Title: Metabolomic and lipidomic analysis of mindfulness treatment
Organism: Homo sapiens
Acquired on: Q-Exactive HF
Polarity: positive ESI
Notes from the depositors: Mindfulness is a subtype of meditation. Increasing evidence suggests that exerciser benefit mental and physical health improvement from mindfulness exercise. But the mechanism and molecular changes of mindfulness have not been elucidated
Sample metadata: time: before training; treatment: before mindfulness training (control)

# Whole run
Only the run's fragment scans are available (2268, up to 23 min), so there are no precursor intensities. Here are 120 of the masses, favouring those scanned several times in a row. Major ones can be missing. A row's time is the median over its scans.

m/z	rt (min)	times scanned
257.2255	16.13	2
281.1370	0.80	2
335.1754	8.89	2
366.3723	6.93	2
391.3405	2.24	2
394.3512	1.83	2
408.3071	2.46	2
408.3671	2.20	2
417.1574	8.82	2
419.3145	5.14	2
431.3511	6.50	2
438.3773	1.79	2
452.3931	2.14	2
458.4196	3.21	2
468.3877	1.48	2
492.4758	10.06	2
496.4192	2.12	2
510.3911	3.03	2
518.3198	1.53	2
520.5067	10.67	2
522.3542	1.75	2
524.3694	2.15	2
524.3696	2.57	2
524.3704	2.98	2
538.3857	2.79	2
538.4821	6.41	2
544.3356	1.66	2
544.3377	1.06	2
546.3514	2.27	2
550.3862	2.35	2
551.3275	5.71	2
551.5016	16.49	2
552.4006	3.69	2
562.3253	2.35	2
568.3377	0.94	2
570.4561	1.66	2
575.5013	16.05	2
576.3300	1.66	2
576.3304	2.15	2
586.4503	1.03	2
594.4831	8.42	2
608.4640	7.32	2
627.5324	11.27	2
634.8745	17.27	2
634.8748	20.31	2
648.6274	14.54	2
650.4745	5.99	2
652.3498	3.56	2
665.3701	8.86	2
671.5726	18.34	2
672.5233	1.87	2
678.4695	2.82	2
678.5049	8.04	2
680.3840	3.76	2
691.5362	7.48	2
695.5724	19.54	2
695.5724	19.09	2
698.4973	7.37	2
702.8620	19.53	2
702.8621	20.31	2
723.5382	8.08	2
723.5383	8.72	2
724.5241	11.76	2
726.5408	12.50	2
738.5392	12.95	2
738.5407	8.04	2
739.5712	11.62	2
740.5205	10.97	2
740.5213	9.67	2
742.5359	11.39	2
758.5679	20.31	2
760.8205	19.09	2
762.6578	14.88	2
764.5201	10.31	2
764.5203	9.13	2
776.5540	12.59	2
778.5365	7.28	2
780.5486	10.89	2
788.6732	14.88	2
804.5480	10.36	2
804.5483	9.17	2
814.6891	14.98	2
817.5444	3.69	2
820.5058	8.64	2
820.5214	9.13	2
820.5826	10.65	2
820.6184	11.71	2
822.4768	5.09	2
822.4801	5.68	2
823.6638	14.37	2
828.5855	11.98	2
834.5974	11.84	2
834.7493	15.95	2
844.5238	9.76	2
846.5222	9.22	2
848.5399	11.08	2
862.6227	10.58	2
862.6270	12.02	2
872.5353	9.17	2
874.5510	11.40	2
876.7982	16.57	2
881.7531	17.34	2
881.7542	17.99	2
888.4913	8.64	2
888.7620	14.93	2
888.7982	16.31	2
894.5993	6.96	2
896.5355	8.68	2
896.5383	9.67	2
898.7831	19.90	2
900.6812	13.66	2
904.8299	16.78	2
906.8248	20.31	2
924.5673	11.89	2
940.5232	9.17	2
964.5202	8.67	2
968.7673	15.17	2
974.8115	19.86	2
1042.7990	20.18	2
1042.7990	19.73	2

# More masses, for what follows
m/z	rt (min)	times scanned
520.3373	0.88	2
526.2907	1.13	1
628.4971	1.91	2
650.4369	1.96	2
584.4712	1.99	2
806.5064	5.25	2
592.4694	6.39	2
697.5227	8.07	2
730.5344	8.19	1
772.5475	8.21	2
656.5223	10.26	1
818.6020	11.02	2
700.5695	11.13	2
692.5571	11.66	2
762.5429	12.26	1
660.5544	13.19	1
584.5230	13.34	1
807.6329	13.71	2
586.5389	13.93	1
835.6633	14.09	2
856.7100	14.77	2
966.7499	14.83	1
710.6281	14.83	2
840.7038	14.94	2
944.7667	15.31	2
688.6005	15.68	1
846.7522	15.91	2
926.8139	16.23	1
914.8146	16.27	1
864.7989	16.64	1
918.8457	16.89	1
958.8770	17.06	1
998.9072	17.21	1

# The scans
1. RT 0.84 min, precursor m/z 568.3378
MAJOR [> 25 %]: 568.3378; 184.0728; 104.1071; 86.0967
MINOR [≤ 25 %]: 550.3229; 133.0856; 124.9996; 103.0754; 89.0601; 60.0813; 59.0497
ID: lysophosphatidylcholine; LPC 22:6; C30H50NO7P; [M+H]+. Double-bond position and branching are not determined.
Peak assignments: 568.3378: precursor; 184.0728: C5H15NO4P+; 124.9996: C2H6O4P+; 104.1071: C5H14NO+; 86.0967: C5H12N+; 60.0813: C3H10N+; 59.0497: C3H7O+

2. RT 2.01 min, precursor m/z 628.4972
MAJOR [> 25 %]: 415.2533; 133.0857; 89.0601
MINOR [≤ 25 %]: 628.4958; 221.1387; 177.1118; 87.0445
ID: Tentatively CCCCCCCCCCCCCCOCCOCCOCCOCCOCCOCCOCCOCCOCCO or a related isomer (C32H66O10, [M+NH4]+).
Peak assignments: 628.4958: precursor; 415.2533: C18H39O10+; 177.1118: C8H17O4+; 133.0857: C6H13O3+; 89.0601: C4H9O2+; 87.0445: C4H7O2+

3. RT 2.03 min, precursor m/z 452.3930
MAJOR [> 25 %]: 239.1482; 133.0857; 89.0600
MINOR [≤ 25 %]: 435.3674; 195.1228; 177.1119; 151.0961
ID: Likely CCCCCCCCCCCCCCOCCOCCOCCOCCOCCO or a close isomer (C24H50O6, [M+NH4]+).
Peak assignments: 239.1482: C10H23O6+; 151.0961: C6H15O4+

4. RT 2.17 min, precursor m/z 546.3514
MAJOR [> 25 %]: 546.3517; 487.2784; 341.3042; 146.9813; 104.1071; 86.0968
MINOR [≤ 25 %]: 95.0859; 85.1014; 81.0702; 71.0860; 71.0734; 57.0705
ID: LPC 18:0, C26H54NO7P, [M+Na]+ (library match).
Peak assignments: 546.3517: precursor; 487.2784: C23H45NaO7P+ (C3H9N lost); 341.3042: C21H41O3+; 146.9813: C2H5NaO4P+; 104.1071: C5H14NO+; 95.0859: C7H11+; 86.0968: C5H12N+; 85.1014: C6H13+; 81.0702: C6H9+

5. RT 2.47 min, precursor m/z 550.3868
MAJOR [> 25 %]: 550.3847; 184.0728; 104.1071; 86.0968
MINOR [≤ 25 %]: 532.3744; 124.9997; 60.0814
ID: Fragments are those of a lysophosphatidylcholine. Mass fits LPC 20:1, C28H56NO7P, as [M+H]+.
Peak assignments: 550.3847: precursor; 184.0728: C5H15NO4P+; 124.9997: C2H6O4P+; 104.1071: C5H14NO+; 86.0968: C5H12N+; 60.0814: C3H10N+

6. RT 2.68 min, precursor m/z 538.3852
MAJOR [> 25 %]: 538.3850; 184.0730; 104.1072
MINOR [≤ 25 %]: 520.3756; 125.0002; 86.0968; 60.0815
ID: Level 3: LPC 19:0 | C27H56NO7P | [M+H]+.
Peak assignments: 538.3850: precursor; 520.3756: C27H55NO6P+ (H2O lost); 184.0730: C5H15NO4P+; 125.0002: C2H6O4P+; 104.1072: C5H14NO+; 86.0968: C5H12N+; 60.0815: C3H10N+

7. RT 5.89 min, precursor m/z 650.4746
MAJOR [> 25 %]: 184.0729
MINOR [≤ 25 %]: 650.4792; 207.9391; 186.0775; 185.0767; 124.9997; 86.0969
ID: PC 26:0, C34H68NO8P, [M+H]+; phosphatidylcholine by its class-specific fragments.
Peak assignments: 650.4792: precursor; 184.0729: C5H15NO4P+; 124.9997: C2H6O4P+; 86.0969: C5H12N+

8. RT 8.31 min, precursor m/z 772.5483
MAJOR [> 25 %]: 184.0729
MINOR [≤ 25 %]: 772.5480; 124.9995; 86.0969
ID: Likely the lipid PC 34:3;O (C42H78NO9P, [M+H]+).
Peak assignments: 772.5480: precursor; 184.0729: C5H15NO4P+; 124.9995: C2H6O4P+; 86.0969: C5H12N+

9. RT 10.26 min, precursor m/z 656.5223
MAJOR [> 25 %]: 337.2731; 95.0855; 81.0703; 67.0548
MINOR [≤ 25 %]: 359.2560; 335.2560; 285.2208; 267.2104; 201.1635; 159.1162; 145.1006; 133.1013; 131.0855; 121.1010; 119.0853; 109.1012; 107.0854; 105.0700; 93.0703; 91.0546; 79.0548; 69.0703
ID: [M+NH4]+ of DG 18:2_20:5, C41H66O5 (rule-based lipid annotation).
Peak assignments: 337.2731: C21H37O3+; 285.2208: C20H29O+; 267.2104: C20H27+; 201.1635: C15H21+; 159.1162: C12H15+; 145.1006: C11H13+; 133.1013: C10H13+; 131.0855: C10H11+; 121.1010: C9H13+; 119.0853: C9H11+; 109.1012: C8H13+; 107.0854: C8H11+; 105.0700: C8H9+; 95.0855: C7H11+; 93.0703: C7H9+; 91.0546: C7H7+; 81.0703: C6H9+; 79.0548: C6H7+; 69.0703: C5H9+; 67.0548: C5H7+

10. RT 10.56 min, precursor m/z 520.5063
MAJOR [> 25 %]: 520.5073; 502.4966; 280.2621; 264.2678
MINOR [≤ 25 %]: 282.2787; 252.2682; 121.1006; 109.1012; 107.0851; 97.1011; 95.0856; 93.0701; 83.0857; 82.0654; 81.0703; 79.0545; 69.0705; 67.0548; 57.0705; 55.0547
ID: Fragments are those of a ceramide. Mass fits Cer 18:1;O2/16:0, C34H67NO3, as [M+H-H2O]+.
Peak assignments: 520.5073: precursor; 282.2787: C18H36NO+; 264.2678: C18H34N+; 252.2682: C17H34N+; 121.1006: C9H13+; 97.1011: C7H13+; 95.0856: C7H11+; 93.0701: C7H9+; 83.0857: C6H11+; 82.0654: C5H8N+; 81.0703: C6H9+; 79.0545: C6H7+; 69.0705: C5H9+; 67.0548: C5H7+; 57.0705: C4H9+; 55.0547: C4H7+

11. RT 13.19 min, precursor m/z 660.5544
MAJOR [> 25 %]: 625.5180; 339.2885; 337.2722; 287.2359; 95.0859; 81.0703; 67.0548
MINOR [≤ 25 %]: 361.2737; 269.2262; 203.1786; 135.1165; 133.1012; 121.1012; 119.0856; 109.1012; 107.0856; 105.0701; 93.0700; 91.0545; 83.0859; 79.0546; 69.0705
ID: Level 3: DG 18:1_20:4 | C41H70O5 | [M+NH4]+.
Peak assignments: 625.5180: C41H69O4+ (H2O + NH3 lost); 361.2737: C23H37O3+; 339.2885: C21H39O3+; 269.2262: C20H29+; 135.1165: C10H15+; 133.1012: C10H13+; 121.1012: C9H13+; 119.0856: C9H11+; 109.1012: C8H13+; 107.0856: C8H11+; 105.0701: C8H9+; 95.0859: C7H11+; 93.0700: C7H9+; 91.0545: C7H7+; 83.0859: C6H11+; 81.0703: C6H9+; 79.0546: C6H7+; 69.0705: C5H9+; 67.0548: C5H7+

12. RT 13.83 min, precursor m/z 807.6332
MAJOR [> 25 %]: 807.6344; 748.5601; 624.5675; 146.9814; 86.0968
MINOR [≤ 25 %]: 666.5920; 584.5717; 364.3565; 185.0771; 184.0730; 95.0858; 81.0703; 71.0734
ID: [M+Na]+ of SM 40:2;O2, C45H89N2O6P.
Peak assignments: 807.6344: precursor; 748.5601: C42H80NNaO6P+ (C3H9N lost); 624.5675: C40H75NNaO2+; 146.9814: C2H5NaO4P+; 86.0968: C5H12N+; 81.0703: C6H9+

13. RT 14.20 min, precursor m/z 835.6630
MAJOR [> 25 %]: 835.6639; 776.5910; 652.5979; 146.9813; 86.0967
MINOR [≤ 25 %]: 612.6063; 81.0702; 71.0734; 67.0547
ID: [M+Na]+ of SM 42:2;O2, C47H93N2O6P.
Peak assignments: 835.6639: precursor; 776.5910: C44H84NNaO6P+ (C3H9N lost); 146.9813: C2H5NaO4P+; 86.0967: C5H12N+; 81.0702: C6H9+

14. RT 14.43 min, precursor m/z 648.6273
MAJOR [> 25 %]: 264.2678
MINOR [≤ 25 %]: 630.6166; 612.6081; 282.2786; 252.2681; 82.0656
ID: [M+H]+ of Cer 18:1;O2/24:1, C42H81NO3 (rule-based lipid annotation).
Peak assignments: 630.6166: C42H80NO2+ (H2O lost); 612.6081: C42H78NO+ (2 H2O lost); 282.2786: C18H36NO+; 264.2678: C18H34N+; 252.2681: C17H34N+; 82.0656: C5H8N+

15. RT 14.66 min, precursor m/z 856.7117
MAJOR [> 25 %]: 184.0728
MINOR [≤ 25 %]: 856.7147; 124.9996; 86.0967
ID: [M+H]+ of PC O-42:2, C50H98NO7P (rule-based lipid annotation).
Peak assignments: 856.7147: precursor; 184.0728: C5H15NO4P+; 124.9996: C2H6O4P+; 86.0967: C5H12N+

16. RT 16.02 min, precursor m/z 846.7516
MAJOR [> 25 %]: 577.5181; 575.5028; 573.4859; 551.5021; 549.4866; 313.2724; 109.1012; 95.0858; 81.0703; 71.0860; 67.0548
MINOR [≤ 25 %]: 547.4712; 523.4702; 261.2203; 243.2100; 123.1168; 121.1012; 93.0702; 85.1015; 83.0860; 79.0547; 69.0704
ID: [M+NH4]+ of TG 50:3, C53H96O6 (rule-based lipid annotation).
Peak assignments: 577.5181: C37H69O4+; 575.5028: C37H67O4+; 573.4859: C37H65O4+; 551.5021: C35H67O4+; 549.4866: C35H65O4+; 547.4712: C35H63O4+; 243.2100: C18H27+; 123.1168: C9H15+; 121.1012: C9H13+; 109.1012: C8H13+; 95.0858: C7H11+; 93.0702: C7H9+; 85.1015: C6H13+; 83.0860: C6H11+; 81.0703: C6H9+; 79.0547: C6H7+; 71.0860: C5H11+; 69.0704: C5H9+; 67.0548: C5H7+

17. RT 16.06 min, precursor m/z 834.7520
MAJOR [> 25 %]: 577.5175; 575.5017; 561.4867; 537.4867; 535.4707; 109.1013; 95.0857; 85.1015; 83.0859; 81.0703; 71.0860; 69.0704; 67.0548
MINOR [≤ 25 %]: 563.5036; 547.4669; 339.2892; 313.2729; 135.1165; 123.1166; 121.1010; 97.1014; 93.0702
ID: Level 3: TG 49:2 | C52H96O6 | [M+NH4]+. Only the total of carbons and double bonds is known.
Peak assignments: 577.5175: C37H69O4+; 575.5017: C37H67O4+; 563.5036: C36H67O4+; 561.4867: C36H65O4+; 537.4867: C34H65O4+; 535.4707: C34H63O4+; 339.2892: C21H39O3+; 313.2729: C19H37O3+; 135.1165: C10H15+; 123.1166: C9H15+; 121.1010: C9H13+; 109.1013: C8H13+; 97.1014: C7H13+; 95.0857: C7H11+; 93.0702: C7H9+; 85.1015: C6H13+; 83.0859: C6H11+; 81.0703: C6H9+; 71.0860: C5H11+; 69.0704: C5H9+; 67.0548: C5H7+

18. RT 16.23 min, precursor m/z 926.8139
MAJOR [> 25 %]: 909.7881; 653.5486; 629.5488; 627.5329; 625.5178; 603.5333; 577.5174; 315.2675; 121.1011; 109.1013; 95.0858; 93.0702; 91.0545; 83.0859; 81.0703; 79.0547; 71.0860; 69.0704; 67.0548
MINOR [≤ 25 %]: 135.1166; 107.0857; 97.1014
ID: [M+NH4]+ of TG 56:5, C59H104O6 (rule-based lipid annotation).
Peak assignments: 909.7881: C59H105O6+ (NH3 lost); 653.5486: C43H73O4+; 629.5488: C41H73O4+; 627.5329: C41H71O4+; 625.5178: C41H69O4+; 603.5333: C39H71O4+; 577.5174: C37H69O4+; 315.2675: C22H35O+; 135.1166: C10H15+; 121.1011: C9H13+; 109.1013: C8H13+; 107.0857: C8H11+; 97.1014: C7H13+; 95.0858: C7H11+; 93.0702: C7H9+; 91.0545: C7H7+; 83.0859: C6H11+; 81.0703: C6H9+; 79.0547: C6H7+; 71.0860: C5H11+; 69.0704: C5H9+; 67.0548: C5H7+

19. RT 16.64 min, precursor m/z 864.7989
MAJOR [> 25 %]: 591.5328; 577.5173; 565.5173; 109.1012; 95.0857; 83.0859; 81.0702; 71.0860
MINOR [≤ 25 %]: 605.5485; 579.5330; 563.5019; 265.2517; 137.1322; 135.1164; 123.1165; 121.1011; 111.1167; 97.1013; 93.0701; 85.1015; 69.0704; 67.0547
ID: Level 3: TG 51:1 | C54H102O6 | [M+NH4]+. Only the total of carbons and double bonds is known.
Peak assignments: 605.5485: C39H73O4+; 591.5328: C38H71O4+; 579.5330: C37H71O4+; 577.5173: C37H69O4+; 565.5173: C36H69O4+; 563.5019: C36H67O4+; 137.1322: C10H17+; 135.1164: C10H15+; 123.1165: C9H15+; 121.1011: C9H13+; 111.1167: C8H15+; 109.1012: C8H13+; 97.1013: C7H13+; 95.0857: C7H11+; 93.0701: C7H9+; 85.1015: C6H13+; 83.0859: C6H11+; 81.0702: C6H9+; 71.0860: C5H11+; 69.0704: C5H9+; 67.0547: C5H7+

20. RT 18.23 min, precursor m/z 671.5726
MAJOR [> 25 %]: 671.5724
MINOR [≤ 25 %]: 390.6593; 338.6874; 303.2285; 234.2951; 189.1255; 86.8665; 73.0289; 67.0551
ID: A weak lead: CE 18:2, C45H76O2, [M+Na]+. A better scan would help confirm this.
Peak assignments: 671.5724: precursor; 303.2285: C18H32NaO2+; 189.1255: C11H18NaO+; 73.0289: C3H5O2+; 67.0551: C5H7+

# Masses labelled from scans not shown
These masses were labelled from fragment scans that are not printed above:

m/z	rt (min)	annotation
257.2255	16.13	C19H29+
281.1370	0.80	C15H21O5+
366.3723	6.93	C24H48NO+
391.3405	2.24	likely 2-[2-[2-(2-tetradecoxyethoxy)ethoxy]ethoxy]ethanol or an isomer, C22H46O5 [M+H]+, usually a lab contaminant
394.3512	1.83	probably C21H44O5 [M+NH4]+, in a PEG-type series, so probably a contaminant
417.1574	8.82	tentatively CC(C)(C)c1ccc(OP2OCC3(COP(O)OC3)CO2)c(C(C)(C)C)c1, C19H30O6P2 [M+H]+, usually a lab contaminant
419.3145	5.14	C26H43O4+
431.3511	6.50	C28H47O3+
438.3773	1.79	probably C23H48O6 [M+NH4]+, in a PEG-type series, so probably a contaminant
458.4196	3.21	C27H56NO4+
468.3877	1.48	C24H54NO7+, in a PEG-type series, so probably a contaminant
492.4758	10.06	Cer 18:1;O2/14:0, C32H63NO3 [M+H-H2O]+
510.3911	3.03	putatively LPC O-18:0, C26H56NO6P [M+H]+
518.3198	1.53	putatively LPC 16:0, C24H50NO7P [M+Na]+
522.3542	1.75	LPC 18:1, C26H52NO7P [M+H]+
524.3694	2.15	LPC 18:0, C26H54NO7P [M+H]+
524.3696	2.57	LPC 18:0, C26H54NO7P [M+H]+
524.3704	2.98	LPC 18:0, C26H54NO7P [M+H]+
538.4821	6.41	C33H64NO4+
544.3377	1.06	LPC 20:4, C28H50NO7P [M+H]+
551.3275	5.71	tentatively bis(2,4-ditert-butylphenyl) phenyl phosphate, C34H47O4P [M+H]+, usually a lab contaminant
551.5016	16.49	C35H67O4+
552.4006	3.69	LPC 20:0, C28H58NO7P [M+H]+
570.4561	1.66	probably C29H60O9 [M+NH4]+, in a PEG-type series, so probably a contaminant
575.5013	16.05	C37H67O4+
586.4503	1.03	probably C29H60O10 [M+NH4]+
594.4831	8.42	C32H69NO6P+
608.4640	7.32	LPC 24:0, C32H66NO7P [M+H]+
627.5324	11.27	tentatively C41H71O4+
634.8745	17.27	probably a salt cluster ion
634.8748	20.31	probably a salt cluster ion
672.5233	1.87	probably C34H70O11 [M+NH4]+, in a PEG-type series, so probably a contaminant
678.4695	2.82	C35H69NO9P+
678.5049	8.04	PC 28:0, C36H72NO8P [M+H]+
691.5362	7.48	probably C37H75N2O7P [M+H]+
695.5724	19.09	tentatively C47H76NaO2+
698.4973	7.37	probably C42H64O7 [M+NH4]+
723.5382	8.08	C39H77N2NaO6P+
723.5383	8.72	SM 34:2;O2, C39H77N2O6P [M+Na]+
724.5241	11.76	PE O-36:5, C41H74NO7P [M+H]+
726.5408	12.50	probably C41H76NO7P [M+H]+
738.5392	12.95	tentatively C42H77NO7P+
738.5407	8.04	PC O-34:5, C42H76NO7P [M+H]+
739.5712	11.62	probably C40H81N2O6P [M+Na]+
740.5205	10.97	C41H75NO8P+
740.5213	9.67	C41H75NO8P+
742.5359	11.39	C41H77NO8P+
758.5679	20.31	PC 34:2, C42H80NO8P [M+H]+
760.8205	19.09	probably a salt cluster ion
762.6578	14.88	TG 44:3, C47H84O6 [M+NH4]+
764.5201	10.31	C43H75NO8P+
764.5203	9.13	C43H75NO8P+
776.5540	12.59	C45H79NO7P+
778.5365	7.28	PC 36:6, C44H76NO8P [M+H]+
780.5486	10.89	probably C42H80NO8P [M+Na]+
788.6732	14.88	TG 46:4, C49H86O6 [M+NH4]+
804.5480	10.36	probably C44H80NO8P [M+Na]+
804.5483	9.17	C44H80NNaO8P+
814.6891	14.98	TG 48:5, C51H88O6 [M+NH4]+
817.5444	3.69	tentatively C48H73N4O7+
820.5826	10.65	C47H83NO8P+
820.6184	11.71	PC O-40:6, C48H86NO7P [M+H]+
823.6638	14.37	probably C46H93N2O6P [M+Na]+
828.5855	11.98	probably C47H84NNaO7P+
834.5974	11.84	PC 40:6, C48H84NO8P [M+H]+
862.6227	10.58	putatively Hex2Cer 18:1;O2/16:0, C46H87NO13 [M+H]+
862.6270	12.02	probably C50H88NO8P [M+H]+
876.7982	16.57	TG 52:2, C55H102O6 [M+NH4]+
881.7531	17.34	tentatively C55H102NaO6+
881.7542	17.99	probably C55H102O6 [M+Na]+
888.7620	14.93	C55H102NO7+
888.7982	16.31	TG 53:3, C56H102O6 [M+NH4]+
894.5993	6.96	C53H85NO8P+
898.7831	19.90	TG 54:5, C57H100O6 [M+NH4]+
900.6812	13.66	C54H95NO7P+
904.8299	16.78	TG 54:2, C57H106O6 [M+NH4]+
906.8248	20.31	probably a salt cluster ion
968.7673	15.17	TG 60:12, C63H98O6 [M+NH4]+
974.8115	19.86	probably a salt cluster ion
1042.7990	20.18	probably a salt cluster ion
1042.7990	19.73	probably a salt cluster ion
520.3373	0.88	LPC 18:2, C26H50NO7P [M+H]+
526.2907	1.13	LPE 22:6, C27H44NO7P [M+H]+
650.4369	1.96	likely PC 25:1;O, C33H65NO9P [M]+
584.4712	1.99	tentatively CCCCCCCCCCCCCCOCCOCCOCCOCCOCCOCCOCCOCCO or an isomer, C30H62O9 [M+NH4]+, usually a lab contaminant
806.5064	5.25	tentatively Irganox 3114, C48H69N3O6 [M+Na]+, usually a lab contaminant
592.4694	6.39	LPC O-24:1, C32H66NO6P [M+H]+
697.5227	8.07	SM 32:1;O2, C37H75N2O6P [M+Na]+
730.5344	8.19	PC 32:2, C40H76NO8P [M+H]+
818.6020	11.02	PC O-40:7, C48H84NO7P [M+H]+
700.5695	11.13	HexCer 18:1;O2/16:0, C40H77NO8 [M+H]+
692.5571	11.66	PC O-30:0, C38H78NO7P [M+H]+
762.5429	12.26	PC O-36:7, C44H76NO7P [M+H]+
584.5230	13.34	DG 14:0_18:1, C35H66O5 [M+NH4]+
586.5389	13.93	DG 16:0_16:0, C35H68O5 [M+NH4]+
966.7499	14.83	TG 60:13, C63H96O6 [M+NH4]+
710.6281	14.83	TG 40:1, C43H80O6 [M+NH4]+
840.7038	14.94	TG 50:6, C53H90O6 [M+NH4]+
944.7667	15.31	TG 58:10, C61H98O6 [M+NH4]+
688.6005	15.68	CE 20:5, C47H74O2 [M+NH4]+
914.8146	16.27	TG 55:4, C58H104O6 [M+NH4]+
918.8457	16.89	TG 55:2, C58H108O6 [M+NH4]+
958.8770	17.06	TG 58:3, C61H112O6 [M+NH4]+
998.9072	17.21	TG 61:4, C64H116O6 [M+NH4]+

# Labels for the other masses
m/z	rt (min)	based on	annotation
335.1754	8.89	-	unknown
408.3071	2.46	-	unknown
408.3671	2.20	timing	probably [M+NH4]+ of the molecule that gives 391.3405 (C22H46O5), usually a lab contaminant
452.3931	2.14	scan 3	likely CCCCCCCCCCCCCCOCCOCCOCCOCCOCCO or an isomer, C24H50O6 [M+NH4]+, usually a lab contaminant
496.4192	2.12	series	likely a PEG-type polymer or detergent, one of a series 44.026 Da apart in neutral mass
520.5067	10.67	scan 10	Cer 18:1;O2/16:0, C34H67NO3 [M+H-H2O]+
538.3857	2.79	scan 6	LPC 19:0, C27H56NO7P [M+H]+
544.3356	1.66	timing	probably [M+Na]+ of the molecule that gives 522.3542 (LPC 18:1)
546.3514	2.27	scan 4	putatively LPC 18:0, C26H54NO7P [M+Na]+
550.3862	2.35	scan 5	LPC 20:1, C28H56NO7P [M+H]+
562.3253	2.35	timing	probably [M+K]+ of the molecule that gives 546.3514 (putatively LPC 18:0)
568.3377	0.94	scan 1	LPC 22:6, C30H50NO7P [M+H]+
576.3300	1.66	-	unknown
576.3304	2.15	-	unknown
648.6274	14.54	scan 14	Cer 18:1;O2/24:1, C42H81NO3 [M+H]+
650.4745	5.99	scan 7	PC 26:0, C34H68NO8P [M+H]+
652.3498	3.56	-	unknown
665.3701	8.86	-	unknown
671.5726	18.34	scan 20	tentatively CE 18:2, C45H76O2 [M+Na]+
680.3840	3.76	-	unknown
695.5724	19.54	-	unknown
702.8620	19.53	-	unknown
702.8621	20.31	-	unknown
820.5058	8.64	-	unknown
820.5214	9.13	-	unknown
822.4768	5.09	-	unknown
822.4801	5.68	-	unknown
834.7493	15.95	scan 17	TG 49:2, C52H96O6 [M+NH4]+
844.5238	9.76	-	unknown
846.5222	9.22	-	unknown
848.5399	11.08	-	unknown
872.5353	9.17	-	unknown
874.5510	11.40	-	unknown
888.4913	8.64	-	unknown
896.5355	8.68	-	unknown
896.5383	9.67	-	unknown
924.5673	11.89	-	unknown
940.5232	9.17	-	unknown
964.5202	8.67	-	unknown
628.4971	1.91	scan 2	tentatively CCCCCCCCCCCCCCOCCOCCOCCOCCOCCOCCOCCOCCOCCO or an isomer, C32H66O10 [M+NH4]+, usually a lab contaminant
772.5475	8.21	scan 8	likely PC 34:3;O, C42H78NO9P [M+H]+
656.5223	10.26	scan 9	DG 18:2_20:5, C41H66O5 [M+NH4]+
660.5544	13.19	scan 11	DG 18:1_20:4, C41H70O5 [M+NH4]+
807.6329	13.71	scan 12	SM 40:2;O2, C45H89N2O6P [M+Na]+
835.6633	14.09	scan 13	SM 42:2;O2, C47H93N2O6P [M+Na]+
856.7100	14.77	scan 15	PC O-42:2, C50H98NO7P [M+H]+
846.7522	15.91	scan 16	TG 50:3, C53H96O6 [M+NH4]+
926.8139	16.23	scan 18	TG 56:5, C59H104O6 [M+NH4]+
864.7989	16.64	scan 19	TG 51:1, C54H102O6 [M+NH4]+

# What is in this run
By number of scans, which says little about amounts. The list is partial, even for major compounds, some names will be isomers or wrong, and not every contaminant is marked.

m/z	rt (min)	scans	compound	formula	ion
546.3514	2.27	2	putatively LPC 18:0	C26H54NO7P	[M+Na]+
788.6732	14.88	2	TG 46:4	C49H86O6	[M+NH4]+
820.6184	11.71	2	PC O-40:6	C48H86NO7P	[M+H]+
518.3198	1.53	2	putatively LPC 16:0	C24H50NO7P	[M+Na]+
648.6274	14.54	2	Cer 18:1;O2/24:1	C42H81NO3	[M+H]+
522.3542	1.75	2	LPC 18:1	C26H52NO7P	[M+H]+
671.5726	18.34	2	tentatively CE 18:2	C45H76O2	[M+Na]+
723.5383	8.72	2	SM 34:2;O2	C39H77N2O6P	[M+Na]+
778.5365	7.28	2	PC 36:6	C44H76NO8P	[M+H]+
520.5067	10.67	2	Cer 18:1;O2/16:0	C34H67NO3	[M+H-H2O]+
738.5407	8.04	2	PC O-34:5	C42H76NO7P	[M+H]+
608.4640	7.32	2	LPC 24:0	C32H66NO7P	[M+H]+
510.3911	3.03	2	putatively LPC O-18:0	C26H56NO6P	[M+H]+
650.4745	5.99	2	PC 26:0	C34H68NO8P	[M+H]+
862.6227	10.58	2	putatively Hex2Cer 18:1;O2/16:0	C46H87NO13	[M+H]+
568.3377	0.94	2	LPC 22:6	C30H50NO7P	[M+H]+
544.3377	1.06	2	LPC 20:4	C28H50NO7P	[M+H]+
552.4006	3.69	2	LPC 20:0	C28H58NO7P	[M+H]+
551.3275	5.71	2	tentatively bis(2,4-ditert-butylphenyl) phenyl phosphate, usually a lab contaminant	C34H47O4P	[M+H]+
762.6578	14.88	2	TG 44:3	C47H84O6	[M+NH4]+
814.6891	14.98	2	TG 48:5	C51H88O6	[M+NH4]+
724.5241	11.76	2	PE O-36:5	C41H74NO7P	[M+H]+
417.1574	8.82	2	tentatively CC(C)(C)c1ccc(OP2OCC3(COP(O)OC3)CO2)c(C(C)(C)C)c1, usually a lab contaminant	C19H30O6P2	[M+H]+
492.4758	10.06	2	Cer 18:1;O2/14:0	C32H63NO3	[M+H-H2O]+
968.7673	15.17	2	TG 60:12	C63H98O6	[M+NH4]+
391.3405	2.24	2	likely 2-[2-[2-(2-tetradecoxyethoxy)ethoxy]ethoxy]ethanol or an isomer, usually a lab contaminant	C22H46O5	[M+H]+
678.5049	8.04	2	PC 28:0	C36H72NO8P	[M+H]+
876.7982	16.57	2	TG 52:2	C55H102O6	[M+NH4]+
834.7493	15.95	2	TG 49:2	C52H96O6	[M+NH4]+
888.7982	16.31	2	TG 53:3	C56H102O6	[M+NH4]+
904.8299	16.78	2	TG 54:2	C57H106O6	[M+NH4]+
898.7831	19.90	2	TG 54:5	C57H100O6	[M+NH4]+
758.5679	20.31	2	PC 34:2	C42H80NO8P	[M+H]+
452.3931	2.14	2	likely CCCCCCCCCCCCCCOCCOCCOCCOCCOCCO or an isomer, usually a lab contaminant	C24H50O6	[M+NH4]+
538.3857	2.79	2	LPC 19:0	C27H56NO7P	[M+H]+
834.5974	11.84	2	PC 40:6	C48H84NO8P	[M+H]+
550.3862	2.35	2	LPC 20:1	C28H56NO7P	[M+H]+
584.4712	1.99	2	tentatively CCCCCCCCCCCCCCOCCOCCOCCOCCOCCOCCOCCOCCO or an isomer, usually a lab contaminant	C30H62O9	[M+NH4]+
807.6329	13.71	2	SM 40:2;O2	C45H89N2O6P	[M+Na]+
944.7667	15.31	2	TG 58:10	C61H98O6	[M+NH4]+
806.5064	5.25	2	tentatively Irganox 3114, usually a lab contaminant	C48H69N3O6	[M+Na]+
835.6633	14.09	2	SM 42:2;O2	C47H93N2O6P	[M+Na]+
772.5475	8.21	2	likely PC 34:3;O	C42H78NO9P	[M+H]+
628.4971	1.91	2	tentatively CCCCCCCCCCCCCCOCCOCCOCCOCCOCCOCCOCCOCCOCCO or an isomer, usually a lab contaminant	C32H66O10	[M+NH4]+
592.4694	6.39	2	LPC O-24:1	C32H66NO6P	[M+H]+
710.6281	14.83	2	TG 40:1	C43H80O6	[M+NH4]+
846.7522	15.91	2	TG 50:3	C53H96O6	[M+NH4]+
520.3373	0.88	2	LPC 18:2	C26H50NO7P	[M+H]+
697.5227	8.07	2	SM 32:1;O2	C37H75N2O6P	[M+Na]+
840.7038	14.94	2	TG 50:6	C53H90O6	[M+NH4]+
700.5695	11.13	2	HexCer 18:1;O2/16:0	C40H77NO8	[M+H]+
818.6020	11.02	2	PC O-40:7	C48H84NO7P	[M+H]+
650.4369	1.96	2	likely PC 25:1;O	C33H65NO9P	[M]+
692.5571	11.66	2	PC O-30:0	C38H78NO7P	[M+H]+
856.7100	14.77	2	PC O-42:2	C50H98NO7P	[M+H]+
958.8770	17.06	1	TG 58:3	C61H112O6	[M+NH4]+
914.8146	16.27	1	TG 55:4	C58H104O6	[M+NH4]+
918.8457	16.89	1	TG 55:2	C58H108O6	[M+NH4]+
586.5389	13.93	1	DG 16:0_16:0	C35H68O5	[M+NH4]+
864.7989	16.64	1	TG 51:1	C54H102O6	[M+NH4]+
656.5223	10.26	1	DG 18:2_20:5	C41H66O5	[M+NH4]+
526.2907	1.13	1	LPE 22:6	C27H44NO7P	[M+H]+
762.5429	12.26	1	PC O-36:7	C44H76NO7P	[M+H]+
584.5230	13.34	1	DG 14:0_18:1	C35H66O5	[M+NH4]+
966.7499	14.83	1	TG 60:13	C63H96O6	[M+NH4]+
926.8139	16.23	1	TG 56:5	C59H104O6	[M+NH4]+
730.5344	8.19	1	PC 32:2	C40H76NO8P	[M+H]+
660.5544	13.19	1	DG 18:1_20:4	C41H70O5	[M+NH4]+
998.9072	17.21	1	TG 61:4	C64H116O6	[M+NH4]+
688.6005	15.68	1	CE 20:5	C47H74O2	[M+NH4]+